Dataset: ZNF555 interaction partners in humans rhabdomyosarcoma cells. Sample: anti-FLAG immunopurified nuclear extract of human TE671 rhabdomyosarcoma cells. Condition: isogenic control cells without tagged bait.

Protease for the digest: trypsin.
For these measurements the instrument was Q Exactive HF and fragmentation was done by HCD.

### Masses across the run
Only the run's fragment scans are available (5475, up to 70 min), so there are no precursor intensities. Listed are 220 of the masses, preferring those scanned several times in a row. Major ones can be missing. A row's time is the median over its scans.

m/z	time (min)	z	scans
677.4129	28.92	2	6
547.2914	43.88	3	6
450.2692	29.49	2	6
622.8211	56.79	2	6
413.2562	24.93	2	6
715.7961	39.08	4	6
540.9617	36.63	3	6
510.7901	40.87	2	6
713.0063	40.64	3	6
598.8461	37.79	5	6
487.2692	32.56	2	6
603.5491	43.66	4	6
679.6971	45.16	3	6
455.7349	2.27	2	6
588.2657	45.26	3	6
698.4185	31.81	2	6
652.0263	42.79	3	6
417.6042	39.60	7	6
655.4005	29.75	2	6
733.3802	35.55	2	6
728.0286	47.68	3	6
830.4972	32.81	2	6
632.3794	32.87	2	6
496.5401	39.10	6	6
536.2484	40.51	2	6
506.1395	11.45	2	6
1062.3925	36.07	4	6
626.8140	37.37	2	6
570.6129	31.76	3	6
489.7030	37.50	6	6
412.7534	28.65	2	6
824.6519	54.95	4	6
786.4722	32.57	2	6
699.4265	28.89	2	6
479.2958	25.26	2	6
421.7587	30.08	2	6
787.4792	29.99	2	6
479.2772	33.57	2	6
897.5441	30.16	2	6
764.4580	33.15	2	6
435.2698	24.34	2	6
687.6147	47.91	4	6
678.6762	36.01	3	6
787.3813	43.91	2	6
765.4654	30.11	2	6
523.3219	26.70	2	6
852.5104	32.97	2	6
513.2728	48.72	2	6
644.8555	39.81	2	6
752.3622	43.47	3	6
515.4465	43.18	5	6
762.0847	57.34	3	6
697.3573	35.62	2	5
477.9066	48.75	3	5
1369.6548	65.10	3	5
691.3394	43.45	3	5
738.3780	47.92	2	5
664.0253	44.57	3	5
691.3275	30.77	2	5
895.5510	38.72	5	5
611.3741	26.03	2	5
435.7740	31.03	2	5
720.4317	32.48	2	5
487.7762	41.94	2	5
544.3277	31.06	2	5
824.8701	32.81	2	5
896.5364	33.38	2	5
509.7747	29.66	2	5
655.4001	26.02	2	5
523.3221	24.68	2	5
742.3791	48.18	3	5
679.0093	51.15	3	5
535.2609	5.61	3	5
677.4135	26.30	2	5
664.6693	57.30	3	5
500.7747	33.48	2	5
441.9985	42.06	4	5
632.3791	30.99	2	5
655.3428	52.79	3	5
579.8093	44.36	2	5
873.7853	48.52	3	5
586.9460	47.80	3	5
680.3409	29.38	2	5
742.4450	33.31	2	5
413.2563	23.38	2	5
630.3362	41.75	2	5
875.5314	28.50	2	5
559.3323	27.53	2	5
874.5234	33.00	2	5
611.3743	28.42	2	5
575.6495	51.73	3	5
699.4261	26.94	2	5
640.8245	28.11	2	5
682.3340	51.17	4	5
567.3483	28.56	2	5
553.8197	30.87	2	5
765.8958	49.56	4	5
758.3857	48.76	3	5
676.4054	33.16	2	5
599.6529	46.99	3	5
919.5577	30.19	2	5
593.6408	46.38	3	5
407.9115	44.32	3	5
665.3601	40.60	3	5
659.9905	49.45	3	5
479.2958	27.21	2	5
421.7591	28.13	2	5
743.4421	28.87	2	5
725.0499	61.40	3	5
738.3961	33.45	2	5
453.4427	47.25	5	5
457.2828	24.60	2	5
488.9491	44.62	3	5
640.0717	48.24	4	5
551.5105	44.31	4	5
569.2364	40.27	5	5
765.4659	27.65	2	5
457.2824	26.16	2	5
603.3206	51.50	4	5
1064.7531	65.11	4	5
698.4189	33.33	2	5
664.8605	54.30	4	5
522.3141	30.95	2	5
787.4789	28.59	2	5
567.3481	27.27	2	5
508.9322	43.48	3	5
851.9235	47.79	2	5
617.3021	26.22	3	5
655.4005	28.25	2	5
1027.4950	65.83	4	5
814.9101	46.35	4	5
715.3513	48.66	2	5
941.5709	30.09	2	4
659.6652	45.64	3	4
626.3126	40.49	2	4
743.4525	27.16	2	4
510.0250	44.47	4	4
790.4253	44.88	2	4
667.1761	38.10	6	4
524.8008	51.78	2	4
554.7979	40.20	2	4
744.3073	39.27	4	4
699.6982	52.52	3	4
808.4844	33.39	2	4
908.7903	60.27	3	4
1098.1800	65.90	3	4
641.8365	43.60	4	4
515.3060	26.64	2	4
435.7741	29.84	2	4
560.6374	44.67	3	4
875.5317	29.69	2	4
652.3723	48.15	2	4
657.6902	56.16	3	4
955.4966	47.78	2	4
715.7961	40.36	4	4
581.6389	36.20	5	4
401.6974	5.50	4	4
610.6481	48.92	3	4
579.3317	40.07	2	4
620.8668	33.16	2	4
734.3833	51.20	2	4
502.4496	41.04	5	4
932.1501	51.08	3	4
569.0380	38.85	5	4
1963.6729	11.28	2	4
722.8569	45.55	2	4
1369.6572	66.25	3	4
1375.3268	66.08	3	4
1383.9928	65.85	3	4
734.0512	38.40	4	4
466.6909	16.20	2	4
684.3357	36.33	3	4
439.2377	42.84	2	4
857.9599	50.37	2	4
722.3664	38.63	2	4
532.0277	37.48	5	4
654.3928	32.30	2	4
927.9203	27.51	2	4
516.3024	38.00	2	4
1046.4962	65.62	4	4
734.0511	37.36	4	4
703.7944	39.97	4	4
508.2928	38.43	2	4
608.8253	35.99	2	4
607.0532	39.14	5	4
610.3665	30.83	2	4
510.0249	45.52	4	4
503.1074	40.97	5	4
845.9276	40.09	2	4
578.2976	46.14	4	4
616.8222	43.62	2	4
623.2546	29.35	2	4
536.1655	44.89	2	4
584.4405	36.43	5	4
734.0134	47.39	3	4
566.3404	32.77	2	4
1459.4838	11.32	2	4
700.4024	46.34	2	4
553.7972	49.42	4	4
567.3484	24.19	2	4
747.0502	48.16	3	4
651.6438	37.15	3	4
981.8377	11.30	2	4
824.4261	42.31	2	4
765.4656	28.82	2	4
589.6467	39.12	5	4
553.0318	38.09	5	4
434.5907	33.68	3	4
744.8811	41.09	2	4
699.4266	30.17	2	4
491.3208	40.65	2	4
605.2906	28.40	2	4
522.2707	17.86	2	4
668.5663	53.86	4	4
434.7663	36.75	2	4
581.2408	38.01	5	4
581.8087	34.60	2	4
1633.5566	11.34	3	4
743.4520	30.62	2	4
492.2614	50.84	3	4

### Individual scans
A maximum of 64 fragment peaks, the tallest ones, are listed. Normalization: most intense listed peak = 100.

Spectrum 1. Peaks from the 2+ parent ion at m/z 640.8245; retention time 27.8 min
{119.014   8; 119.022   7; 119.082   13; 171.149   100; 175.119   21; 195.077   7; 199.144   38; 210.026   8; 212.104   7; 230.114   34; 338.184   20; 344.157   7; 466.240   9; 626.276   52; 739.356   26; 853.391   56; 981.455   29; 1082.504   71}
Candidate peptides:
1. VVTQNIC(cam)QYR | 0.99
Ion assignments:
{119.014   8 "?"; 119.022   7 "?"; 119.082   13 "?"; 171.149   100 "a2"; 175.119   21 "y1"; 195.077   7 "?"; 199.144   38 "b2"; 210.026   8 "?"; 212.104   7 "int(TQ-H2O)"; 230.114   34 "int(TQ)"; 338.184   20 "y2"; 344.157   7 "int(TQN)"; 466.240   9 "y3"; 626.276   52 "y4"; 739.356   26 "y5"; 853.391   56 "y6"; 981.455   29 "y7"; 1082.504   71 "y8"}

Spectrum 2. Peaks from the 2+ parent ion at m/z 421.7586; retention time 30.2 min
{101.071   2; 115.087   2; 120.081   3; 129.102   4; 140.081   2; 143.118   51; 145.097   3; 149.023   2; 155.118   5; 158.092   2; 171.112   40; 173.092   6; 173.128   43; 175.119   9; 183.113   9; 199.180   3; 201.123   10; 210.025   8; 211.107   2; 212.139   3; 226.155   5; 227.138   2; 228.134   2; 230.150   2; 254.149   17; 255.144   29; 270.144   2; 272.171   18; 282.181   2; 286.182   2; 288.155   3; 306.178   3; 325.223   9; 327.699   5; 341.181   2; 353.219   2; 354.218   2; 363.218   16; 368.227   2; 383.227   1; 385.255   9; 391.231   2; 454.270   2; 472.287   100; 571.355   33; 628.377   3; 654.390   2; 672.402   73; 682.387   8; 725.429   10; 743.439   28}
Candidate peptides:
1. VATVSLPR | 0.99
Ion assignments:
{101.071   2 "?"; 115.087   2 "?"; 120.081   3 "?"; 129.102   4 "?"; 140.081   2 "?"; 143.118   51 "a2"; 145.097   3 "int(AT-CO)"; 149.023   2 "?"; 155.118   5 "?"; 158.092   2 "y1-NH3"; 171.112   40 "b2"; 173.092   6 "int(AT)"; 173.128   43 "int(TV-CO)"; 175.119   9 "y1"; 183.113   9 "int(TV-H2O)"; 199.180   3 "?"; 201.123   10 "int(TV)"; 210.025   8 "?"; 211.107   2 "?"; 212.139   3 "?"; 226.155   5 "?"; 227.138   2 "?"; 228.134   2 "y4-NH3 2+"; 230.150   2 "?"; 254.149   17 "b3-H2O"; 255.144   29 "y2-NH3"; 270.144   2 "int(TVS-H2O)"; 272.171   18 "y2"; 282.181   2 "?"; 286.182   2 "y5 2+"; 288.155   3 "int(TVS)"; 306.178   3 "?"; 325.223   9 "?"; 327.699   5 "y6-H2O 2+"; 341.181   2 "?"; 353.219   2 "b4-H2O"; 354.218   2 "?"; 363.218   16 "y7-H2O 2+"; 368.227   2 "y3-NH3"; 383.227   1 "?"; 385.255   9 "y3"; 391.231   2 "?"; 454.270   2 "?"; 472.287   100 "y4"; 571.355   33 "?"; 628.377   3 "?"; 654.390   2 "y6-H2O"; 672.402   73 "y6"; 682.387   8 "?"; 725.429   10 "y7-H2O"; 743.439   28 "y7"}

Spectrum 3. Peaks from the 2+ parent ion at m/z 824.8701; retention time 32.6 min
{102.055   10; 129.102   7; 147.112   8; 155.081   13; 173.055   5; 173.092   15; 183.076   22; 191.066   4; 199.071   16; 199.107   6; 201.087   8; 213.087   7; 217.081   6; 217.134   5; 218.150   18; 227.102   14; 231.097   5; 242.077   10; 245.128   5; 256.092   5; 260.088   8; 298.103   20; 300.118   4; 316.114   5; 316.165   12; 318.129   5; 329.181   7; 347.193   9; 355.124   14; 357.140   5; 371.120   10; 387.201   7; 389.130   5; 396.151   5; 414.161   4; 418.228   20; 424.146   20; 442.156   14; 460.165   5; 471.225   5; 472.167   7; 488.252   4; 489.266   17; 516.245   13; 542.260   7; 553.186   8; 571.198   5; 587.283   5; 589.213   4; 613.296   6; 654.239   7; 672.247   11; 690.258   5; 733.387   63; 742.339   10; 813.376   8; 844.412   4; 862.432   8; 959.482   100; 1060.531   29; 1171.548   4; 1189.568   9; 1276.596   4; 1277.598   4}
Candidate peptides:
1. EADGSETPEPFAAEAK | 0.99
Ion assignments:
{102.055   10 "a1"; 129.102   7 "y1-H2O"; 147.112   8 "y1"; 155.081   13 "?"; 173.055   5 "int(DG)"; 173.092   15 "a2"; 183.076   22 "b2-H2O"; 191.066   4 "?"; 199.071   16 "int(SE-H2O)"; 199.107   6 "int(TP)"; 201.087   8 "b2"; 213.087   7 "int(ET-H2O)"; 217.081   6 "int(SE)"; 217.134   5 "int(PF-CO)"; 218.150   18 "y2"; 227.102   14 "int(PE)"; 231.097   5 "int(ET)"; 242.077   10 "int(DGS-H2O)"; 245.128   5 "int(PF)"; 256.092   5 "?"; 260.088   8 "int(DGS)"; 298.103   20 "b3-H2O"; 300.118   4 "int(SET-H2O)"; 316.114   5 "b3"; 316.165   12 "int(PFA)"; 318.129   5 "int(SET)"; 329.181   7 "y3-H2O"; 347.193   9 "y3"; 355.124   14 "b4-H2O"; 357.140   5 "?"; 371.120   10 "?"; 387.201   7 "int(PFAA)"; 389.130   5 "int(DGSE)"; 396.151   5 "?"; 414.161   4 "?"; 418.228   20 "y4"; 424.146   20 "?"; 442.156   14 "b5-H2O"; 460.165   5 "b5"; 471.225   5 "int(PEPF)"; 472.167   7 "?"; 488.252   4 "?"; 489.266   17 "y5"; 516.245   13 "int(PFAAE)"; 542.260   7 "int(PEPFA)"; 553.186   8 "?"; 571.198   5 "b6-H2O"; 587.283   5 "int(PFAAEA)"; 589.213   4 "b6"; 613.296   6 "int(PEPFAA)"; 654.239   7 "?"; 672.247   11 "b7-H2O"; 690.258   5 "b7"; 733.387   63 "y7"; 742.339   10 "?"; 813.376   8 "?"; 844.412   4 "y8-H2O"; 862.432   8 "y8"; 959.482   100 "y9"; 1060.531   29 "y10"; 1171.548   4 "?"; 1189.568   9 "y11"; 1276.596   4 "y12"; 1277.598   4 "y12 isotope"}

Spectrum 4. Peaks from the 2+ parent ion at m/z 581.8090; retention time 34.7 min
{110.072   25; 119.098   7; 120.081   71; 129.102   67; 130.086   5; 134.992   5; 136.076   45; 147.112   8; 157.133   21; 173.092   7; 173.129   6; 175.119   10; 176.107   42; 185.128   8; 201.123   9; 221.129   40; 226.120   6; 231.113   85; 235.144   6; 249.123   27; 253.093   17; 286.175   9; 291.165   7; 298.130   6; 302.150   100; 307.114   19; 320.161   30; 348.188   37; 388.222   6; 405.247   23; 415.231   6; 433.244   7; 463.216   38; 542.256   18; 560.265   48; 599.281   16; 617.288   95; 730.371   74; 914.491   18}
Candidate peptides:
1. FTAIIGPN(deam)GSGK | 0.98
Ion assignments:
{110.072   25 "?"; 119.098   7 "?"; 120.081   71 "imm F"; 129.102   67 "y1-H2O"; 130.086   5 "y1-NH3"; 134.992   5 "?"; 136.076   45 "?"; 147.112   8 "y1"; 157.133   21 "int(AI-CO)"; 173.092   7 "int(TA)"; 173.129   6 "?"; 175.119   10 "?"; 176.107   42 "?"; 185.128   8 "int(AI)"; 201.123   9 "?"; 221.129   40 "a2"; 226.120   6 "?"; 231.113   85 "b2-H2O"; 235.144   6 "?"; 249.123   27 "b2"; 253.093   17 "?"; 286.175   9 "int(TAI)"; 291.165   7 "y3"; 298.130   6 "?"; 302.150   100 "b3-H2O"; 307.114   19 "?"; 320.161   30 "b3"; 348.188   37 "y4"; 388.222   6 "?"; 405.247   23 "a4"; 415.231   6 "b4-H2O"; 433.244   7 "b4"; 463.216   38 "y5"; 542.256   18 "y6-H2O"; 560.265   48 "y6"; 599.281   16 "y7-H2O"; 617.288   95 "y7"; 730.371   74 "y8"; 914.491   18 "y10"}

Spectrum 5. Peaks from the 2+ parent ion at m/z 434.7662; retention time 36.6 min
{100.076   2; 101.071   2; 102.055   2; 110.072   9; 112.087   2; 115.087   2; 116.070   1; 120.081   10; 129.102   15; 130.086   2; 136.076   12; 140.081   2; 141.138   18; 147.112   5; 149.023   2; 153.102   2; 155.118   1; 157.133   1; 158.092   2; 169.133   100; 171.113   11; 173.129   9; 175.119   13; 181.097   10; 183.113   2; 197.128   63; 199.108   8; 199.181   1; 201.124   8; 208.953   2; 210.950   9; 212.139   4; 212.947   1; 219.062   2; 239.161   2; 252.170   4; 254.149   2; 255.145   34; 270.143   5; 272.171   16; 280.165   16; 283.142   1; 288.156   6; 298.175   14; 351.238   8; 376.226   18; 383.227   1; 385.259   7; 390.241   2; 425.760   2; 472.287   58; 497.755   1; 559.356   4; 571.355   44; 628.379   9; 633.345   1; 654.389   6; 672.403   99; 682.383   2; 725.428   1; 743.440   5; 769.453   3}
Candidate peptides:
1. LSPVISPR | 0.90
Ion assignments:
{100.076   2 "?"; 101.071   2 "?"; 102.055   2 "?"; 110.072   9 "?"; 112.087   2 "imm R-NH3"; 115.087   2 "?"; 116.070   1 "?"; 120.081   10 "?"; 129.102   15 "?"; 130.086   2 "?"; 136.076   12 "?"; 140.081   2 "?"; 141.138   18 "?"; 147.112   5 "?"; 149.023   2 "?"; 153.102   2 "?"; 155.118   1 "?"; 157.133   1 "?"; 158.092   2 "y1-NH3"; 169.133   100 "?"; 171.113   11 "?"; 173.129   9 "a2"; 175.119   13 "y1"; 181.097   10 "?"; 183.113   2 "b2-H2O"; 197.128   63 "?"; 199.108   8 "?"; 199.181   1 "?"; 201.124   8 "b2"; 208.953   2 "?"; 210.950   9 "?"; 212.139   4 "?"; 212.947   1 "?"; 219.062   2 "?"; 239.161   2 "?"; 252.170   4 "?"; 254.149   2 "?"; 255.145   34 "y2-NH3"; 270.143   5 "?"; 272.171   16 "y2"; 280.165   16 "b3-H2O"; 283.142   1 "?"; 288.156   6 "?"; 298.175   14 "b3"; 351.238   8 "?"; 376.226   18 "?"; 383.227   1 "?"; 385.259   7 "?"; 390.241   2 "?"; 425.760   2 "prec-H2O 2+"; 472.287   58 "y4"; 497.755   1 "?"; 559.356   4 "?"; 571.355   44 "y5"; 628.379   9 "?"; 633.345   1 "?"; 654.389   6 "?"; 672.403   99 "?"; 682.383   2 "?"; 725.428   1 "?"; 743.440   5 "?"; 769.453   3 "?"}

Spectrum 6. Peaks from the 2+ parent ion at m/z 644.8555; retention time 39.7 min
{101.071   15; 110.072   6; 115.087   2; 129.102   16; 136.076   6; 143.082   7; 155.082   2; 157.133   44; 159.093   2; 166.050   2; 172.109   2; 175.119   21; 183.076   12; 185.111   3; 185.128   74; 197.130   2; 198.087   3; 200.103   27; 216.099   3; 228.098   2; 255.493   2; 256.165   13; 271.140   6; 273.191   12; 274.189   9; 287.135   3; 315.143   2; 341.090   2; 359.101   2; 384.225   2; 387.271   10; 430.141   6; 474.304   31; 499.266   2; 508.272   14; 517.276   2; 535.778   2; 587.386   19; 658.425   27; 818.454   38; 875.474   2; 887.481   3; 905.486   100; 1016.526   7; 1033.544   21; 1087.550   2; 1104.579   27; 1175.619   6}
Candidate peptides:
1. LAAQSC(cam)ALSLVR | 0.99
Ion assignments:
{101.071   15 "imm Q"; 110.072   6 "?"; 115.087   2 "int(AA-CO)"; 129.102   16 "?"; 136.076   6 "?"; 143.082   7 "int(AA)"; 155.082   2 "?"; 157.133   44 "a2"; 159.093   2 "?"; 166.050   2 "?"; 172.109   2 "int(AQ-CO)"; 175.119   21 "y1"; 183.076   12 "?"; 185.111   3 "?"; 185.128   74 "b2"; 197.130   2 "?"; 198.087   3 "int(QS-H2O)"; 200.103   27 "int(AQ)"; 216.099   3 "int(QS)"; 228.098   2 "?"; 255.493   2 "?"; 256.165   13 "b3"; 271.140   6 "int(AAQ)"; 273.191   12 "?"; 274.189   9 "y2"; 287.135   3 "int(AQS)"; 315.143   2 "?"; 341.090   2 "?"; 359.101   2 "?"; 384.225   2 "b4"; 387.271   10 "y3"; 430.141   6 "?"; 474.304   31 "y4"; 499.266   2 "?"; 508.272   14 "y9-H2O 2+"; 517.276   2 "y9 2+"; 535.778   2 "?"; 587.386   19 "y5"; 658.425   27 "y6"; 818.454   38 "y7"; 875.474   2 "?"; 887.481   3 "y8-H2O"; 905.486   100 "y8"; 1016.526   7 "y9-NH3"; 1033.544   21 "y9"; 1087.550   2 "y10-NH3"; 1104.579   27 "y10"; 1175.619   6 "y11"}

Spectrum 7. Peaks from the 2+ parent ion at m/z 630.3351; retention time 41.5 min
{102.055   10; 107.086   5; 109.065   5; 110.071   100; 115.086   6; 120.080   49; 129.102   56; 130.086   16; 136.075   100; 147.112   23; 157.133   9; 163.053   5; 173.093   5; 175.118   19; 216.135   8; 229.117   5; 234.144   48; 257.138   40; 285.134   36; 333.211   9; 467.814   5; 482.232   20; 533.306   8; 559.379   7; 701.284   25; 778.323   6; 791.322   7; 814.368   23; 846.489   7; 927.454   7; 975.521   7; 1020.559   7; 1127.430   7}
Candidate peptides:
1. HFEATDILVSK | 0.99
Ion assignments:
{102.055   10 "imm E"; 107.086   5 "?"; 109.065   5 "?"; 110.071   100 "imm H"; 115.086   6 "?"; 120.080   49 "imm F"; 129.102   56 "y1-H2O"; 130.086   16 "y1-NH3"; 136.075   100 "?"; 147.112   23 "y1"; 157.133   9 "?"; 163.053   5 "?"; 173.093   5 "int(AT)"; 175.118   19 "?"; 216.135   8 "y2-H2O"; 229.117   5 "int(DI)"; 234.144   48 "y2"; 257.138   40 "a2"; 285.134   36 "b2"; 333.211   9 "y3"; 467.814   5 "?"; 482.232   20 "?"; 533.306   8 "?"; 559.379   7 "y5"; 701.284   25 "b6"; 778.323   6 "?"; 791.322   7 "?"; 814.368   23 "b7"; 846.489   7 "y8"; 927.454   7 "b8"; 975.521   7 "?"; 1020.559   7 "?"; 1127.430   7 "?"}

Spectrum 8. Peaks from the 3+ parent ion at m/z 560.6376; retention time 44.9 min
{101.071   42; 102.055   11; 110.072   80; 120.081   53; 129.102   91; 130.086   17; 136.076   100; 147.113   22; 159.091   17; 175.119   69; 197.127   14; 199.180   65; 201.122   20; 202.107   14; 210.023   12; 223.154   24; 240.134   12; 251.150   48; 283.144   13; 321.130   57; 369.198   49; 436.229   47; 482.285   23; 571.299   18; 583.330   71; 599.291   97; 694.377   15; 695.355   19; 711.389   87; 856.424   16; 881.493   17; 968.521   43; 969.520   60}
Candidate peptides:
1. HIANYISGIQTIGHR | 0.99
Ion assignments:
{101.071   42 "imm Q"; 102.055   11 "?"; 110.072   80 "imm H"; 120.081   53 "?"; 129.102   91 "?"; 130.086   17 "?"; 136.076   100 "imm Y"; 147.113   22 "?"; 159.091   17 "?"; 175.119   69 "y1"; 197.127   14 "?"; 199.180   65 "?"; 201.122   20 "int(IS)"; 202.107   14 "?"; 210.023   12 "?"; 223.154   24 "a2"; 240.134   12 "?"; 251.150   48 "b2"; 283.144   13 "?"; 321.130   57 "?"; 369.198   49 "y3"; 436.229   47 "b4"; 482.285   23 "y4"; 571.299   18 "a5"; 583.330   71 "y5"; 599.291   97 "b5"; 694.377   15 "?"; 695.355   19 "b6-NH3"; 711.389   87 "y6"; 856.424   16 "b8"; 881.493   17 "y8"; 968.521   43 "y9"; 969.520   60 "b9"}

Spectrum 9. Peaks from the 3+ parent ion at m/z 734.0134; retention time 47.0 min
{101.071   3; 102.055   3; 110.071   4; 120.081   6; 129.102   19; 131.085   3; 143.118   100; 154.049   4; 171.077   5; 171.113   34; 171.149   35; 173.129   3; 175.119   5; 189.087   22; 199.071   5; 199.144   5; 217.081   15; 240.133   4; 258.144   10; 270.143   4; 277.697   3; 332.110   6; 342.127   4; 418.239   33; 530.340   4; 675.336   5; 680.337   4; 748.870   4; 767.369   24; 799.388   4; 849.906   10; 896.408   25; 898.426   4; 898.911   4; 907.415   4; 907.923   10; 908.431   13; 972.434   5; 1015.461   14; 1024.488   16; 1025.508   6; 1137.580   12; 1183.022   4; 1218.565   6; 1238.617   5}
Candidate peptides:
1. GLSEDTTEETLKESFDGSVR | 0.99
Ion assignments:
{101.071   3 "?"; 102.055   3 "imm E"; 110.071   4 "?"; 120.081   6 "imm F"; 129.102   19 "?"; 131.085   3 "?"; 143.118   100 "a2"; 154.049   4 "?"; 171.077   5 "?"; 171.113   34 "b2"; 171.149   35 "?"; 173.129   3 "?"; 175.119   5 "y1"; 189.087   22 "int(SE-CO)"; 199.071   5 "int(SE-H2O)"; 199.144   5 "?"; 217.081   15 "int(SE)"; 240.133   4 "b3-H2O"; 258.144   10 "b3"; 270.143   4 "?"; 277.697   3 "?"; 332.110   6 "int(SED)"; 342.127   4 "?"; 418.239   33 "y4"; 530.340   4 "?"; 675.336   5 "y12-H2O 2+"; 680.337   4 "y6"; 748.870   4 "y13 2+"; 767.369   24 "y7"; 799.388   4 "y14 2+"; 849.906   10 "y15 2+"; 896.408   25 "y8"; 898.426   4 "y16-H2O 2+"; 898.911   4 "y16-NH3 2+"; 907.415   4 "y16 2+"; 907.923   10 "?"; 908.431   13 "?"; 972.434   5 "?"; 1015.461   14 "y18 2+"; 1024.488   16 "y9"; 1025.508   6 "?"; 1137.580   12 "y10"; 1183.022   4 "?"; 1218.565   6 "?"; 1238.617   5 "y11"}

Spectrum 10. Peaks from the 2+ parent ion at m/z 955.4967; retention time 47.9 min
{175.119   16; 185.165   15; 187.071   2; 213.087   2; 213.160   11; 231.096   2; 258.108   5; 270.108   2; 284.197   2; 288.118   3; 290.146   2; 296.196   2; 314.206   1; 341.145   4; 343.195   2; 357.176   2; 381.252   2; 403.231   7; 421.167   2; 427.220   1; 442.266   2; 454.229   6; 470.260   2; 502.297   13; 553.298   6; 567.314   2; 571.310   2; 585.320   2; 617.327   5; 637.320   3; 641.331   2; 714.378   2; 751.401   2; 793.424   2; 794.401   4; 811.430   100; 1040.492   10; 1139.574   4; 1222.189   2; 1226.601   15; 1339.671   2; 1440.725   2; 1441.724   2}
Candidate peptides:
1. VLAGETLSVNDPPDVLDR | 0.99
Ion assignments:
{175.119   16 "y1"; 185.165   15 "a2"; 187.071   2 "int(GE)"; 213.087   2 "int(DP)"; 213.160   11 "b2"; 231.096   2 "int(ET)"; 258.108   5 "int(AGE)"; 270.108   2 "int(GET-H2O)"; 284.197   2 "b3"; 288.118   3 "int(GET)"; 290.146   2 "y2"; 296.196   2 "?"; 314.206   1 "?"; 341.145   4 "?"; 343.195   2 "?"; 357.176   2 "?"; 381.252   2 "?"; 403.231   7 "y3"; 421.167   2 "?"; 427.220   1 "?"; 442.266   2 "a5"; 454.229   6 "?"; 470.260   2 "b5"; 502.297   13 "y4"; 553.298   6 "b6-H2O"; 567.314   2 "?"; 571.310   2 "b6"; 585.320   2 "?"; 617.327   5 "y5"; 637.320   3 "int(PPDVLD)"; 641.331   2 "?"; 714.378   2 "y6"; 751.401   2 "?"; 793.424   2 "y7-H2O"; 794.401   4 "y7-NH3"; 811.430   100 "y7"; 1040.492   10 "y9"; 1139.574   4 "y10"; 1222.189   2 "?"; 1226.601   15 "y11"; 1339.671   2 "y12"; 1440.725   2 "y13"; 1441.724   2 "y13 isotope"}

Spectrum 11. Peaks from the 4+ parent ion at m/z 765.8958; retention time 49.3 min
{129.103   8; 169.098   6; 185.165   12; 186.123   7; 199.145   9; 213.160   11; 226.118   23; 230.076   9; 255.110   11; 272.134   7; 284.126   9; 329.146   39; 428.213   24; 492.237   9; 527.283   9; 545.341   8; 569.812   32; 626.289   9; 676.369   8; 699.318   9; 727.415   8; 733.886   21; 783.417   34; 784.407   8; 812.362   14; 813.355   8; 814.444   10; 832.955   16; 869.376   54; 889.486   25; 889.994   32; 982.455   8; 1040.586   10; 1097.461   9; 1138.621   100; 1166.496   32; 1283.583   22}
Candidate peptides:
1. DRPQEADGIDSVIVVDNVPQVGPDRLEK | 0.90
Ion assignments:
{129.103   8 "y1-H2O"; 169.098   6 "?"; 185.165   12 "int(VI-CO)"; 186.123   7 "?"; 199.145   9 "int(VV)"; 213.160   11 "int(VI)"; 226.118   23 "int(PQ)"; 230.076   9 "int(DN)"; 255.110   11 "b2-NH3"; 272.134   7 "b2"; 284.126   9 "?"; 329.146   39 "int(QEA)"; 428.213   24 "int(VVDN)"; 492.237   9 "?"; 527.283   9 "?"; 545.341   8 "y4"; 569.812   32 "y10 2+"; 626.289   9 "b5"; 676.369   8 "y12 2+"; 699.318   9 "?"; 727.415   8 "?"; 733.886   21 "y13 2+"; 783.417   34 "y14 2+"; 784.407   8 "?"; 812.362   14 "b7"; 813.355   8 "?"; 814.444   10 "y7"; 832.955   16 "y15 2+"; 869.376   54 "b8"; 889.486   25 "y16 2+"; 889.994   32 "y16 2+ isotope"; 982.455   8 "b9"; 1040.586   10 "?"; 1097.461   9 "?"; 1138.621   100 "y10"; 1166.496   32 "b11-H2O"; 1283.583   22 "b12"}

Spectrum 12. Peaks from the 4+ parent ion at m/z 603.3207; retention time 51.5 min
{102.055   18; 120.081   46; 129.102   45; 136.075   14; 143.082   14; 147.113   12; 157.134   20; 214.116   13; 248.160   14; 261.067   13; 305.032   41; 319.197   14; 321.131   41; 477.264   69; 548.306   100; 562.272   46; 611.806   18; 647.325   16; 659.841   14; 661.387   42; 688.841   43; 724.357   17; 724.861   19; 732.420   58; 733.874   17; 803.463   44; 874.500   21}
Candidate peptides:
1. KVEHEISEGNVATAAAAALASAATK | 0.99
Ion assignments:
{102.055   18 "imm E"; 120.081   46 "?"; 129.102   45 "y1-H2O"; 136.075   14 "?"; 143.082   14 "int(AA)"; 147.113   12 "y1"; 157.134   20 "?"; 214.116   13 "int(NV)"; 248.160   14 "y2"; 261.067   13 "?"; 305.032   41 "?"; 319.197   14 "y3"; 321.131   41 "?"; 477.264   69 "y5"; 548.306   100 "y6"; 562.272   46 "b10 2+"; 611.806   18 "b11 2+"; 647.325   16 "b12 2+"; 659.841   14 "?"; 661.387   42 "y7"; 688.841   43 "b13-H2O 2+"; 724.357   17 "b14-H2O 2+"; 724.861   19 "b14-NH3 2+"; 732.420   58 "y8"; 733.874   17 "?"; 803.463   44 "y9"; 874.500   21 "y10"}

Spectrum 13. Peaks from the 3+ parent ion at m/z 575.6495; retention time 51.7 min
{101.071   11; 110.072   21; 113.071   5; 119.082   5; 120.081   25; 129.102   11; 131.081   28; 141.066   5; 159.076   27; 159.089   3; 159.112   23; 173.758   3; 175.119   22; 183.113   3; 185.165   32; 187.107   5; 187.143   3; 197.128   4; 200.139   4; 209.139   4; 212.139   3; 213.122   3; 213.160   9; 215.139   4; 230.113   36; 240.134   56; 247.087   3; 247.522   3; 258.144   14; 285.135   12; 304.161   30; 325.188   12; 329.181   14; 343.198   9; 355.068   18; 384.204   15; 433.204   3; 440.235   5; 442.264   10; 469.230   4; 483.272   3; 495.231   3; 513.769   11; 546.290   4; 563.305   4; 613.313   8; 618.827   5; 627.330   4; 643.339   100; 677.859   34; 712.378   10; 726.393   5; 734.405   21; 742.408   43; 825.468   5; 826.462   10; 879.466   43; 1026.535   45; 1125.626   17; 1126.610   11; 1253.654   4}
Candidate peptides:
1. ASVITQVFHVPLEER | 0.99
Ion assignments:
{101.071   11 "imm Q"; 110.072   21 "imm H"; 113.071   5 "?"; 119.082   5 "?"; 120.081   25 "imm F"; 129.102   11 "?"; 131.081   28 "a2"; 141.066   5 "b2-H2O"; 159.076   27 "b2"; 159.089   3 "?"; 159.112   23 "int(SV-CO)"; 173.758   3 "?"; 175.119   22 "y1"; 183.113   3 "?"; 185.165   32 "int(VI-CO)"; 187.107   5 "int(SV)"; 187.143   3 "int(IT-CO)"; 197.128   4 "int(VP)"; 200.139   4 "?"; 209.139   4 "?"; 212.139   3 "?"; 213.122   3 "?"; 213.160   9 "int(VI)"; 215.139   4 "int(IT)"; 230.113   36 "int(TQ)"; 240.134   56 "b3-H2O"; 247.087   3 "?"; 247.522   3 "?"; 258.144   14 "b3"; 285.135   12 "int(FH)"; 304.161   30 "y2"; 325.188   12 "int(ITQ-H2O)"; 329.181   14 "int(TQV)"; 343.198   9 "int(ITQ)"; 355.068   18 "?"; 384.204   15 "int(VFH)"; 433.204   3 "y3"; 440.235   5 "y7 2+"; 442.264   10 "int(VITQ)"; 469.230   4 "int(PLEE)"; 483.272   3 "int(VFHV)"; 495.231   3 "?"; 513.769   11 "y8 2+"; 546.290   4 "y4"; 563.305   4 "y9 2+"; 613.313   8 "?"; 618.827   5 "y10-NH3 2+"; 627.330   4 "y10 2+"; 643.339   100 "y5"; 677.859   34 "y11 2+"; 712.378   10 "?"; 726.393   5 "?"; 734.405   21 "y12 2+"; 742.408   43 "y6"; 825.468   5 "?"; 826.462   10 "?"; 879.466   43 "y7"; 1026.535   45 "y8"; 1125.626   17 "?"; 1126.610   11 "?"; 1253.654   4 "y10"}

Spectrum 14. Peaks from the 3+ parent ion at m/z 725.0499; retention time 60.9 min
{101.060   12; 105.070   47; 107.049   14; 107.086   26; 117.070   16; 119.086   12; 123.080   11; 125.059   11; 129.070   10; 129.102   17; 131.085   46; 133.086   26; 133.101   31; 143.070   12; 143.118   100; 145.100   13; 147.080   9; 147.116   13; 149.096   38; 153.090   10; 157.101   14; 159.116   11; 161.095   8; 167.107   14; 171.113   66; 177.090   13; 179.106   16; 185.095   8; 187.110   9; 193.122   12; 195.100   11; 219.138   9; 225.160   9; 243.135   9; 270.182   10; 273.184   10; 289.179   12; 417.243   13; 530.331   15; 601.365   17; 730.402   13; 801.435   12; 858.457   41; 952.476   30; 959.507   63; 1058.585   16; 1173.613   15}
Candidate peptides:
1. GLVSSDELAKDVTGAEALLER | 0.99
Ion assignments:
{101.060   12 "?"; 105.070   47 "?"; 107.049   14 "?"; 107.086   26 "?"; 117.070   16 "?"; 119.086   12 "?"; 123.080   11 "?"; 125.059   11 "?"; 129.070   10 "?"; 129.102   17 "?"; 131.085   46 "?"; 133.086   26 "?"; 133.101   31 "?"; 143.070   12 "?"; 143.118   100 "a2"; 145.100   13 "?"; 147.080   9 "?"; 147.116   13 "?"; 149.096   38 "?"; 153.090   10 "?"; 157.101   14 "?"; 159.116   11 "?"; 161.095   8 "?"; 167.107   14 "?"; 171.113   66 "b2"; 177.090   13 "?"; 179.106   16 "?"; 185.095   8 "?"; 187.110   9 "?"; 193.122   12 "?"; 195.100   11 "?"; 219.138   9 "?"; 225.160   9 "?"; 243.135   9 "int(EL)"; 270.182   10 "b3"; 273.184   10 "?"; 289.179   12 "?"; 417.243   13 "y3"; 530.331   15 "y4"; 601.365   17 "y5"; 730.402   13 "y6"; 801.435   12 "y7"; 858.457   41 "y8"; 952.476   30 "y18 2+"; 959.507   63 "y9"; 1058.585   16 "y10"; 1173.613   15 "y11"}

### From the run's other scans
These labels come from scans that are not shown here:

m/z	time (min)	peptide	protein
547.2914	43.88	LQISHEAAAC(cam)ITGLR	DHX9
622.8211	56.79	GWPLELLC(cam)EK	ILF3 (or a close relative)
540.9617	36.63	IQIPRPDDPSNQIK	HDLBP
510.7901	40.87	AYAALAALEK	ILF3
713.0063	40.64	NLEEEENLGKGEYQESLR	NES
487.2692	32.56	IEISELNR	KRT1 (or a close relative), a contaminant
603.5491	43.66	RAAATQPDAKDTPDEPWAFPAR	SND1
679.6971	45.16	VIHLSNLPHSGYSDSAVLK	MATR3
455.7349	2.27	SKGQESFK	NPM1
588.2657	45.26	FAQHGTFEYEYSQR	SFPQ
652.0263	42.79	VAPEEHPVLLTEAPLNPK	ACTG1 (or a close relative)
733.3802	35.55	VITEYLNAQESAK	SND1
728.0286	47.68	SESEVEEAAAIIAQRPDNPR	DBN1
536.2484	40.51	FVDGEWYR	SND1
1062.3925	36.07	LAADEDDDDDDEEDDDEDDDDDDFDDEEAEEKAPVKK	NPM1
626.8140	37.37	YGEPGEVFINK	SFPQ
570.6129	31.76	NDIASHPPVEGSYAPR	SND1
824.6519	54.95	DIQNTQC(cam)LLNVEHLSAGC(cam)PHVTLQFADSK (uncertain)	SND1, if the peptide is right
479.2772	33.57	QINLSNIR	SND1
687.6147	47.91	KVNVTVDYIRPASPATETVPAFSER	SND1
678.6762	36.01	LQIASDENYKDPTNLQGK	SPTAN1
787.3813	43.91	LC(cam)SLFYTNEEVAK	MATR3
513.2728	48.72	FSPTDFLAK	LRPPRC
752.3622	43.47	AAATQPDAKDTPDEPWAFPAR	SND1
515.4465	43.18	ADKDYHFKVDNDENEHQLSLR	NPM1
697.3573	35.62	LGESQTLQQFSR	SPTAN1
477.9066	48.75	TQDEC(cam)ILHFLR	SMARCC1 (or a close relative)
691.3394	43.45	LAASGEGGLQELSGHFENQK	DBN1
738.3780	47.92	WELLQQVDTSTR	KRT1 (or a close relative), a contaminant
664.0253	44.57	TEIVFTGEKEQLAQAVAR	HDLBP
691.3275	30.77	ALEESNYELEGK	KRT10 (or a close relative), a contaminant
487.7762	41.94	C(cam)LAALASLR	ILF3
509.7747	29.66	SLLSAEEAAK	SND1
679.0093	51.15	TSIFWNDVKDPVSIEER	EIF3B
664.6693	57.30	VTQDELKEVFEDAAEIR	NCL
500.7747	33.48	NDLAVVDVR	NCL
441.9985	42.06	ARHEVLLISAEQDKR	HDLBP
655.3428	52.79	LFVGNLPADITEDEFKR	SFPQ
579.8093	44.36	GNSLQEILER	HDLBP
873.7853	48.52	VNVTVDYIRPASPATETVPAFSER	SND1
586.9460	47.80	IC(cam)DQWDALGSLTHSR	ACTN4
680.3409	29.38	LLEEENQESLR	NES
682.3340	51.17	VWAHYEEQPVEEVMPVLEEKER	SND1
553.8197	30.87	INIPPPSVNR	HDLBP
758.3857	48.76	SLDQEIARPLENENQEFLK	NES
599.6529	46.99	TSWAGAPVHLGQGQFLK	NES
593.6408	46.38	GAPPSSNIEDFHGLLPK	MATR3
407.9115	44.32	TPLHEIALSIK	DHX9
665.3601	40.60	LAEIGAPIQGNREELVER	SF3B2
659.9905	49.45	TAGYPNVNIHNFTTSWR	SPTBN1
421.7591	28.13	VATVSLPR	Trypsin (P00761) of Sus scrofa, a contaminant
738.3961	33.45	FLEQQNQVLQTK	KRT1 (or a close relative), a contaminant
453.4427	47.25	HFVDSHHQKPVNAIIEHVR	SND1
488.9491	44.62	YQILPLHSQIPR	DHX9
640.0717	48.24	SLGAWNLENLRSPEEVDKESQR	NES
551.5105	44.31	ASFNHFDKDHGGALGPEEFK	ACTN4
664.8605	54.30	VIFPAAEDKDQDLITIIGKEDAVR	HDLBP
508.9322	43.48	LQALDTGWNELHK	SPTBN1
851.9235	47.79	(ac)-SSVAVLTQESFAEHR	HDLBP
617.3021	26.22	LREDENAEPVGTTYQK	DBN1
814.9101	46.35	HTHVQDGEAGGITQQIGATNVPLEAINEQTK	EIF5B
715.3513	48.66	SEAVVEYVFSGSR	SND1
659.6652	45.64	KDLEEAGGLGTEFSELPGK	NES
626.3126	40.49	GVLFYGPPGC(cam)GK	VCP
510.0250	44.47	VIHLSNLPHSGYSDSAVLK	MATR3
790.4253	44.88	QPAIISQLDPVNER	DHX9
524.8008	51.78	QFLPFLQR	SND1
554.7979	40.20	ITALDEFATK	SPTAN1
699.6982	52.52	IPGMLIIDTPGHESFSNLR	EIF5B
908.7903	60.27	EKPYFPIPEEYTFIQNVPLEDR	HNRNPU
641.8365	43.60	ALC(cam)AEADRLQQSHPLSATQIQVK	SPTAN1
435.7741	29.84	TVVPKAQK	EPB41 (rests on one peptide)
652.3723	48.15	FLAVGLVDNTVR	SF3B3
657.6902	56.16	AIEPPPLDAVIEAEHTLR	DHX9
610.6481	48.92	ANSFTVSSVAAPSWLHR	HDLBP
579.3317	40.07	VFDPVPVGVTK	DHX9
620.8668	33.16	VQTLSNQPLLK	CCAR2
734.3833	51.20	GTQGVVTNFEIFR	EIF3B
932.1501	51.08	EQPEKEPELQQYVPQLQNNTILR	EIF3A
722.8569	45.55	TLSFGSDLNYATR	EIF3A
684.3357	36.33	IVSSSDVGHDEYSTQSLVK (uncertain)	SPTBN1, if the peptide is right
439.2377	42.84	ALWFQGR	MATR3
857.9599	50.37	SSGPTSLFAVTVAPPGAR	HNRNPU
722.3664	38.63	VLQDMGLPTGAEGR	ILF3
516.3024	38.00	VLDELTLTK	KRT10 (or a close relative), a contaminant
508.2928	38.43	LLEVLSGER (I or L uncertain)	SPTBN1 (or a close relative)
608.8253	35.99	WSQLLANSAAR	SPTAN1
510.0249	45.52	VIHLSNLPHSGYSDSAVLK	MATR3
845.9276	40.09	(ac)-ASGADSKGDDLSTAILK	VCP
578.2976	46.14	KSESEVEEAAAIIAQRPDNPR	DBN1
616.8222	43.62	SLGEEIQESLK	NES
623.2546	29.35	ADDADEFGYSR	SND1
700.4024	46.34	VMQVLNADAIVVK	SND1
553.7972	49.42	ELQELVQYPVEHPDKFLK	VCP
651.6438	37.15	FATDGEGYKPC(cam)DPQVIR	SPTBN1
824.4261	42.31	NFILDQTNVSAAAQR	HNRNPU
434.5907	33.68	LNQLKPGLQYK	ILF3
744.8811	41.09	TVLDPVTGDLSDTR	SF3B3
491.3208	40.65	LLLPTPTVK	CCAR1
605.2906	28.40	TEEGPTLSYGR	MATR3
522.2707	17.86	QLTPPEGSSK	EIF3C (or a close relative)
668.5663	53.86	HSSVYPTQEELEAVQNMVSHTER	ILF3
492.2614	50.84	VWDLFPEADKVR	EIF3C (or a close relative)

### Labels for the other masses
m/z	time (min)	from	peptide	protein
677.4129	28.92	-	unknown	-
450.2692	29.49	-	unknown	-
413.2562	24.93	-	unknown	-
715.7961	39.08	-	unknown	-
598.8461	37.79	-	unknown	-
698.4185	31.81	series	likely an ethoxylated polymer, in a series with steps of C2H4O	-
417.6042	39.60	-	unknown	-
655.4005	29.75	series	likely an ethoxylated polymer, in a series with steps of C2H4O	-
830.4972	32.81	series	likely an ethoxylated polymer, in a series with steps of C2H4O	-
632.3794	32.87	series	likely an ethoxylated polymer, in a series with steps of C2H4O	-
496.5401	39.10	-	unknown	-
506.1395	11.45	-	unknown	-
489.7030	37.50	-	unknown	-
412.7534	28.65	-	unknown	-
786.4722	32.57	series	likely an ethoxylated polymer, in a series with steps of C2H4O	-
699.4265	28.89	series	likely an ethoxylated polymer, in a series with steps of C2H4O	-
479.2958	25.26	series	likely an ethoxylated polymer, in a series with steps of C2H4O	-
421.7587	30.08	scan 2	VATVSLPR	Trypsin (P00761) of Sus scrofa, a contaminant
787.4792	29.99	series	likely an ethoxylated polymer, in a series with steps of C2H4O	-
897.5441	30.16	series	likely an ethoxylated polymer, in a series with steps of C2H4O	-
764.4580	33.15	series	likely an ethoxylated polymer, in a series with steps of C2H4O	-
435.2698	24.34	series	likely an ethoxylated polymer, in a series with steps of C2H4O	-
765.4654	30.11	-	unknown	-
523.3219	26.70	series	likely an ethoxylated polymer, in a series with steps of C2H4O	-
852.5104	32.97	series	likely an ethoxylated polymer, in a series with steps of C2H4O	-
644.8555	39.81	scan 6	LAAQSC(cam)ALSLVR	DHX9
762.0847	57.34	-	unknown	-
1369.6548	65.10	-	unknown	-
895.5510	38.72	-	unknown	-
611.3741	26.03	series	likely an ethoxylated polymer, in a series with steps of C2H4O	-
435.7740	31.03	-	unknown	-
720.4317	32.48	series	likely an ethoxylated polymer, in a series with steps of C2H4O	-
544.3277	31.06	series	likely an ethoxylated polymer, in a series with steps of C2H4O	-
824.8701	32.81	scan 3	EADGSETPEPFAAEAK	SND1
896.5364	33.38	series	likely an ethoxylated polymer, in a series with steps of C2H4O	-
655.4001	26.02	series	likely an ethoxylated polymer, in a series with steps of C2H4O	-
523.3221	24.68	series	likely an ethoxylated polymer, in a series with steps of C2H4O	-
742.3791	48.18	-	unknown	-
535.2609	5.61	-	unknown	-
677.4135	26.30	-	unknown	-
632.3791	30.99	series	likely an ethoxylated polymer, in a series with steps of C2H4O	-
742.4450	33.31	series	likely an ethoxylated polymer, in a series with steps of C2H4O	-
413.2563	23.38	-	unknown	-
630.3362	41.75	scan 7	HFEATDILVSK	EIF5B
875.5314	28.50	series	likely an ethoxylated polymer, in a series with steps of C2H4O	-
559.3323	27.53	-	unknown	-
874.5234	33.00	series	likely an ethoxylated polymer, in a series with steps of C2H4O	-
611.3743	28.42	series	likely an ethoxylated polymer, in a series with steps of C2H4O	-
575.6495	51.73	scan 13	ASVITQVFHVPLEER	HDLBP
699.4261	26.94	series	likely an ethoxylated polymer, in a series with steps of C2H4O	-
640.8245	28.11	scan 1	VVTQNIC(cam)QYR	CCAR2
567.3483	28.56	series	likely an ethoxylated polymer, in a series with steps of C2H4O	-
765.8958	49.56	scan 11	DRPQEADGIDSVIVVDNVPQVGPDRLEK	EIF3B
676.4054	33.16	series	likely an ethoxylated polymer, in a series with steps of C2H4O	-
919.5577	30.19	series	likely an ethoxylated polymer, in a series with steps of C2H4O	-
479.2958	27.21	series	likely an ethoxylated polymer, in a series with steps of C2H4O	-
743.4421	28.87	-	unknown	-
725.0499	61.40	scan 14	GLVSSDELAKDVTGAEALLER	SPTAN1
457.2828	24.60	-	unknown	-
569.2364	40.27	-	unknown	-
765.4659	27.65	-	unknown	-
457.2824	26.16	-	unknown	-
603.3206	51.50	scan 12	KVEHEISEGNVATAAAAALASAATK	SMARCC1
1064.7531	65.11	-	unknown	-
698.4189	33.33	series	likely an ethoxylated polymer, in a series with steps of C2H4O	-
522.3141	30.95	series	likely an ethoxylated polymer, in a series with steps of C2H4O	-
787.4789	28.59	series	likely an ethoxylated polymer, in a series with steps of C2H4O	-
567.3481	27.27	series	likely an ethoxylated polymer, in a series with steps of C2H4O	-
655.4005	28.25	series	likely an ethoxylated polymer, in a series with steps of C2H4O	-
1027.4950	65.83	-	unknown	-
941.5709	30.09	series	likely an ethoxylated polymer, in a series with steps of C2H4O	-
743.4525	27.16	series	likely an ethoxylated polymer, in a series with steps of C2H4O	-
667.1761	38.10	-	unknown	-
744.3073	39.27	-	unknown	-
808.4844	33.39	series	likely an ethoxylated polymer, in a series with steps of C2H4O	-
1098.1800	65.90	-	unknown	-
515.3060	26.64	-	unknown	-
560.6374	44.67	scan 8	HIANYISGIQTIGHR	SF3B3
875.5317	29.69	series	likely an ethoxylated polymer, in a series with steps of C2H4O	-
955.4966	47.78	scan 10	VLAGETLSVNDPPDVLDR	ILF3
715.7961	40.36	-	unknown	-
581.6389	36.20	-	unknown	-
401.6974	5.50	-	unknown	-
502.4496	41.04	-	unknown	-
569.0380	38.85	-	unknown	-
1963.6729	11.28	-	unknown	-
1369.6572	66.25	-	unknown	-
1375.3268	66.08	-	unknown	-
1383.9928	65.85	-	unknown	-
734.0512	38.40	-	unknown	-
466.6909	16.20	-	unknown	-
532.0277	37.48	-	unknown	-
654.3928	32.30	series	likely an ethoxylated polymer, in a series with steps of C2H4O	-
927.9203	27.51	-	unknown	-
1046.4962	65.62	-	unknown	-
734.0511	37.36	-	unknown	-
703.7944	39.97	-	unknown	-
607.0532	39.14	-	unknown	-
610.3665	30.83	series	likely an ethoxylated polymer, in a series with steps of C2H4O	-
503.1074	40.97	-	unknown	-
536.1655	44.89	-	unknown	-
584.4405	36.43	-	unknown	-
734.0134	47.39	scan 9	GLSEDTTEETLKESFDGSVR	NCL
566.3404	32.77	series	likely an ethoxylated polymer, in a series with steps of C2H4O	-
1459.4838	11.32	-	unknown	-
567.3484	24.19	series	likely an ethoxylated polymer, in a series with steps of C2H4O	-
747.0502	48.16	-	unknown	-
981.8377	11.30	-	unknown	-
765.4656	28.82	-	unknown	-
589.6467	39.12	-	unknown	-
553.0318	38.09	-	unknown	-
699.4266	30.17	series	likely an ethoxylated polymer, in a series with steps of C2H4O	-
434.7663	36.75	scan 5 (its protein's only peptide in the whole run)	LSPVISPR	PDE4D (or a close relative) (rests on one peptide)
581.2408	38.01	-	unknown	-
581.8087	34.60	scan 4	FTAIIGPN(deam)GSGK	SMC1A
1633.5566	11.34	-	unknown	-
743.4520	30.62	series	likely an ethoxylated polymer, in a series with steps of C2H4O	-

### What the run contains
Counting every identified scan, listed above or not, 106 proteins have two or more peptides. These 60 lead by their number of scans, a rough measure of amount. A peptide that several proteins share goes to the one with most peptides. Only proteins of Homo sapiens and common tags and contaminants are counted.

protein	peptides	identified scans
Staphylococcal nuclease domain-containing protein 1 (SND1, Q7KZF4)	48	181
Spectrin alpha chain, non-erythrocytic 1 (SPTAN1, Q13813)	83	170
Spectrin beta chain, non-erythrocytic 1 (SPTBN1, Q01082)	57	113
ATP-dependent RNA helicase A (DHX9, Q08211)	37	109
Vigilin (HDLBP, Q00341)	37	105
Nestin (NES, P48681)	45	98
Eukaryotic translation initiation factor 3 subunit A (EIF3A, Q14152)	42	77
Matrin-3 (MATR3, P43243)	24	74
Interleukin enhancer-binding factor 3 (ILF3, Q12906)	19	71
Eukaryotic translation initiation factor 5B (EIF5B, O60841)	33	68
Nucleophosmin (NPM1, P06748)	12	63
Splicing factor, proline- and glutamine-rich (SFPQ, P23246)	22	61
Drebrin (DBN1, Q16643)	17	53
Structural maintenance of chromosomes protein 1A (SMC1A, Q14683)	34	52
Leucine-rich PPR motif-containing protein, mitochondrial (LRPPRC, P42704)	27	52
Alpha-actinin-4 (ACTN4, O43707)	23	51
Keratin, type II cytoskeletal 1 (KRT1, P04264), a common contaminant	21	51
Transitional endoplasmic reticulum ATPase (VCP, P55072)	22	48
Nucleolin (NCL, P19338)	19	48
Structural maintenance of chromosomes protein 3 (SMC3, Q9UQE7)	34	44
Eukaryotic translation initiation factor 3 subunit B (EIF3B, P55884)	14	43
Filamin-A (FLNA, P21333)	31	42
Splicing factor 3B subunit 3 (SF3B3, Q15393)	18	41
Eukaryotic translation initiation factor 3 subunit C (EIF3C, Q99613)	25	36
Cell cycle and apoptosis regulator protein 2 (CCAR2, Q8N163)	19	36
Heterogeneous nuclear ribonucleoprotein U (HNRNPU, Q00839)	16	35
Nucleoprotein TPR (TPR, P12270)	25	34
SWI/SNF complex subunit SMARCC1 (SMARCC1, Q92922)	15	32
Keratin, type I cytoskeletal 9 (KRT9, P35527), a common contaminant	14	28
Ribosome-binding protein 1 (RRBP1, Q9P2E9)	22	26
Serrate RNA effector molecule homolog (SRRT, Q9BXP5)	15	24
Cell division cycle and apoptosis regulator protein 1 (CCAR1, Q8IX12)	12	24
Keratin, type I cytoskeletal 10 (KRT10, P13645), a common contaminant	13	23
Eukaryotic translation initiation factor 4 gamma 1 (EIF4G1, Q04637)	14	22
Poly [ADP-ribose] polymerase 1 (PARP1, P09874)	13	22
Splicing factor 3B subunit 1 (SF3B1, O75533)	18	20
SWI/SNF-related matrix-associated actin-dependent regulator of chromatin subfamily A member 4 (SMARCA4, P51532)	16	20
Splicing factor 3B subunit 2 (SF3B2, Q13435)	12	20
DNA (cytosine-5)-methyltransferase 1 (DNMT1, P26358)	16	18
Clathrin heavy chain 1 (CLTC, Q00610)	12	18
Trypsin (P00761, Sus scrofa), a common contaminant	3	17
17S U2 SnRNP complex component HTATSF1 (HTATSF1, O43719)	10	14
Plectin (PLEC, Q15149)	13	13
Actin, cytoplasmic 2 (ACTG1, P63261) (or a close relative)	7	13
Heterogeneous nuclear ribonucleoprotein M (HNRNPM, P52272)	8	11
Keratin, type II cytoskeletal 2 epidermal (KRT2, P35908), a common contaminant	8	11
Protein IWS1 homolog (IWS1, Q96ST2)	7	11
Cohesin subunit SA-2 (STAG2, Q8N3U4)	8	10
Scaffold attachment factor B1 (SAFB, Q15424)	5	10
SWI/SNF complex subunit SMARCC2 (SMARCC2, Q8TAQ2)	8	8
Myosin-10 (MYH10, P35580)	7	7
Hepatoma-derived growth factor-related protein 2 (HDGFL2, Q7Z4V5)	7	7
Microtubule-associated protein 4 (MAP4, P27816)	7	7
Heterogeneous nuclear ribonucleoproteins C1/C2 (HNRNPC, P07910)	5	7
Double-strand-break repair protein rad21 homolog (RAD21, O60216)	5	7
Sister chromatid cohesion protein PDS5 homolog B (PDS5B, Q9NTI5)	5	7
Ubiquitin-ribosomal protein eL40 fusion protein (UBA52, P62987) (or a close relative)	3	7
Transcription intermediary factor 1-beta (TRIM28, Q13263)	5	6
Band 4.1-like protein 2 (EPB41L2, O43491)	5	6
Heterogeneous nuclear ribonucleoprotein L (HNRNPL, P14866)	5	6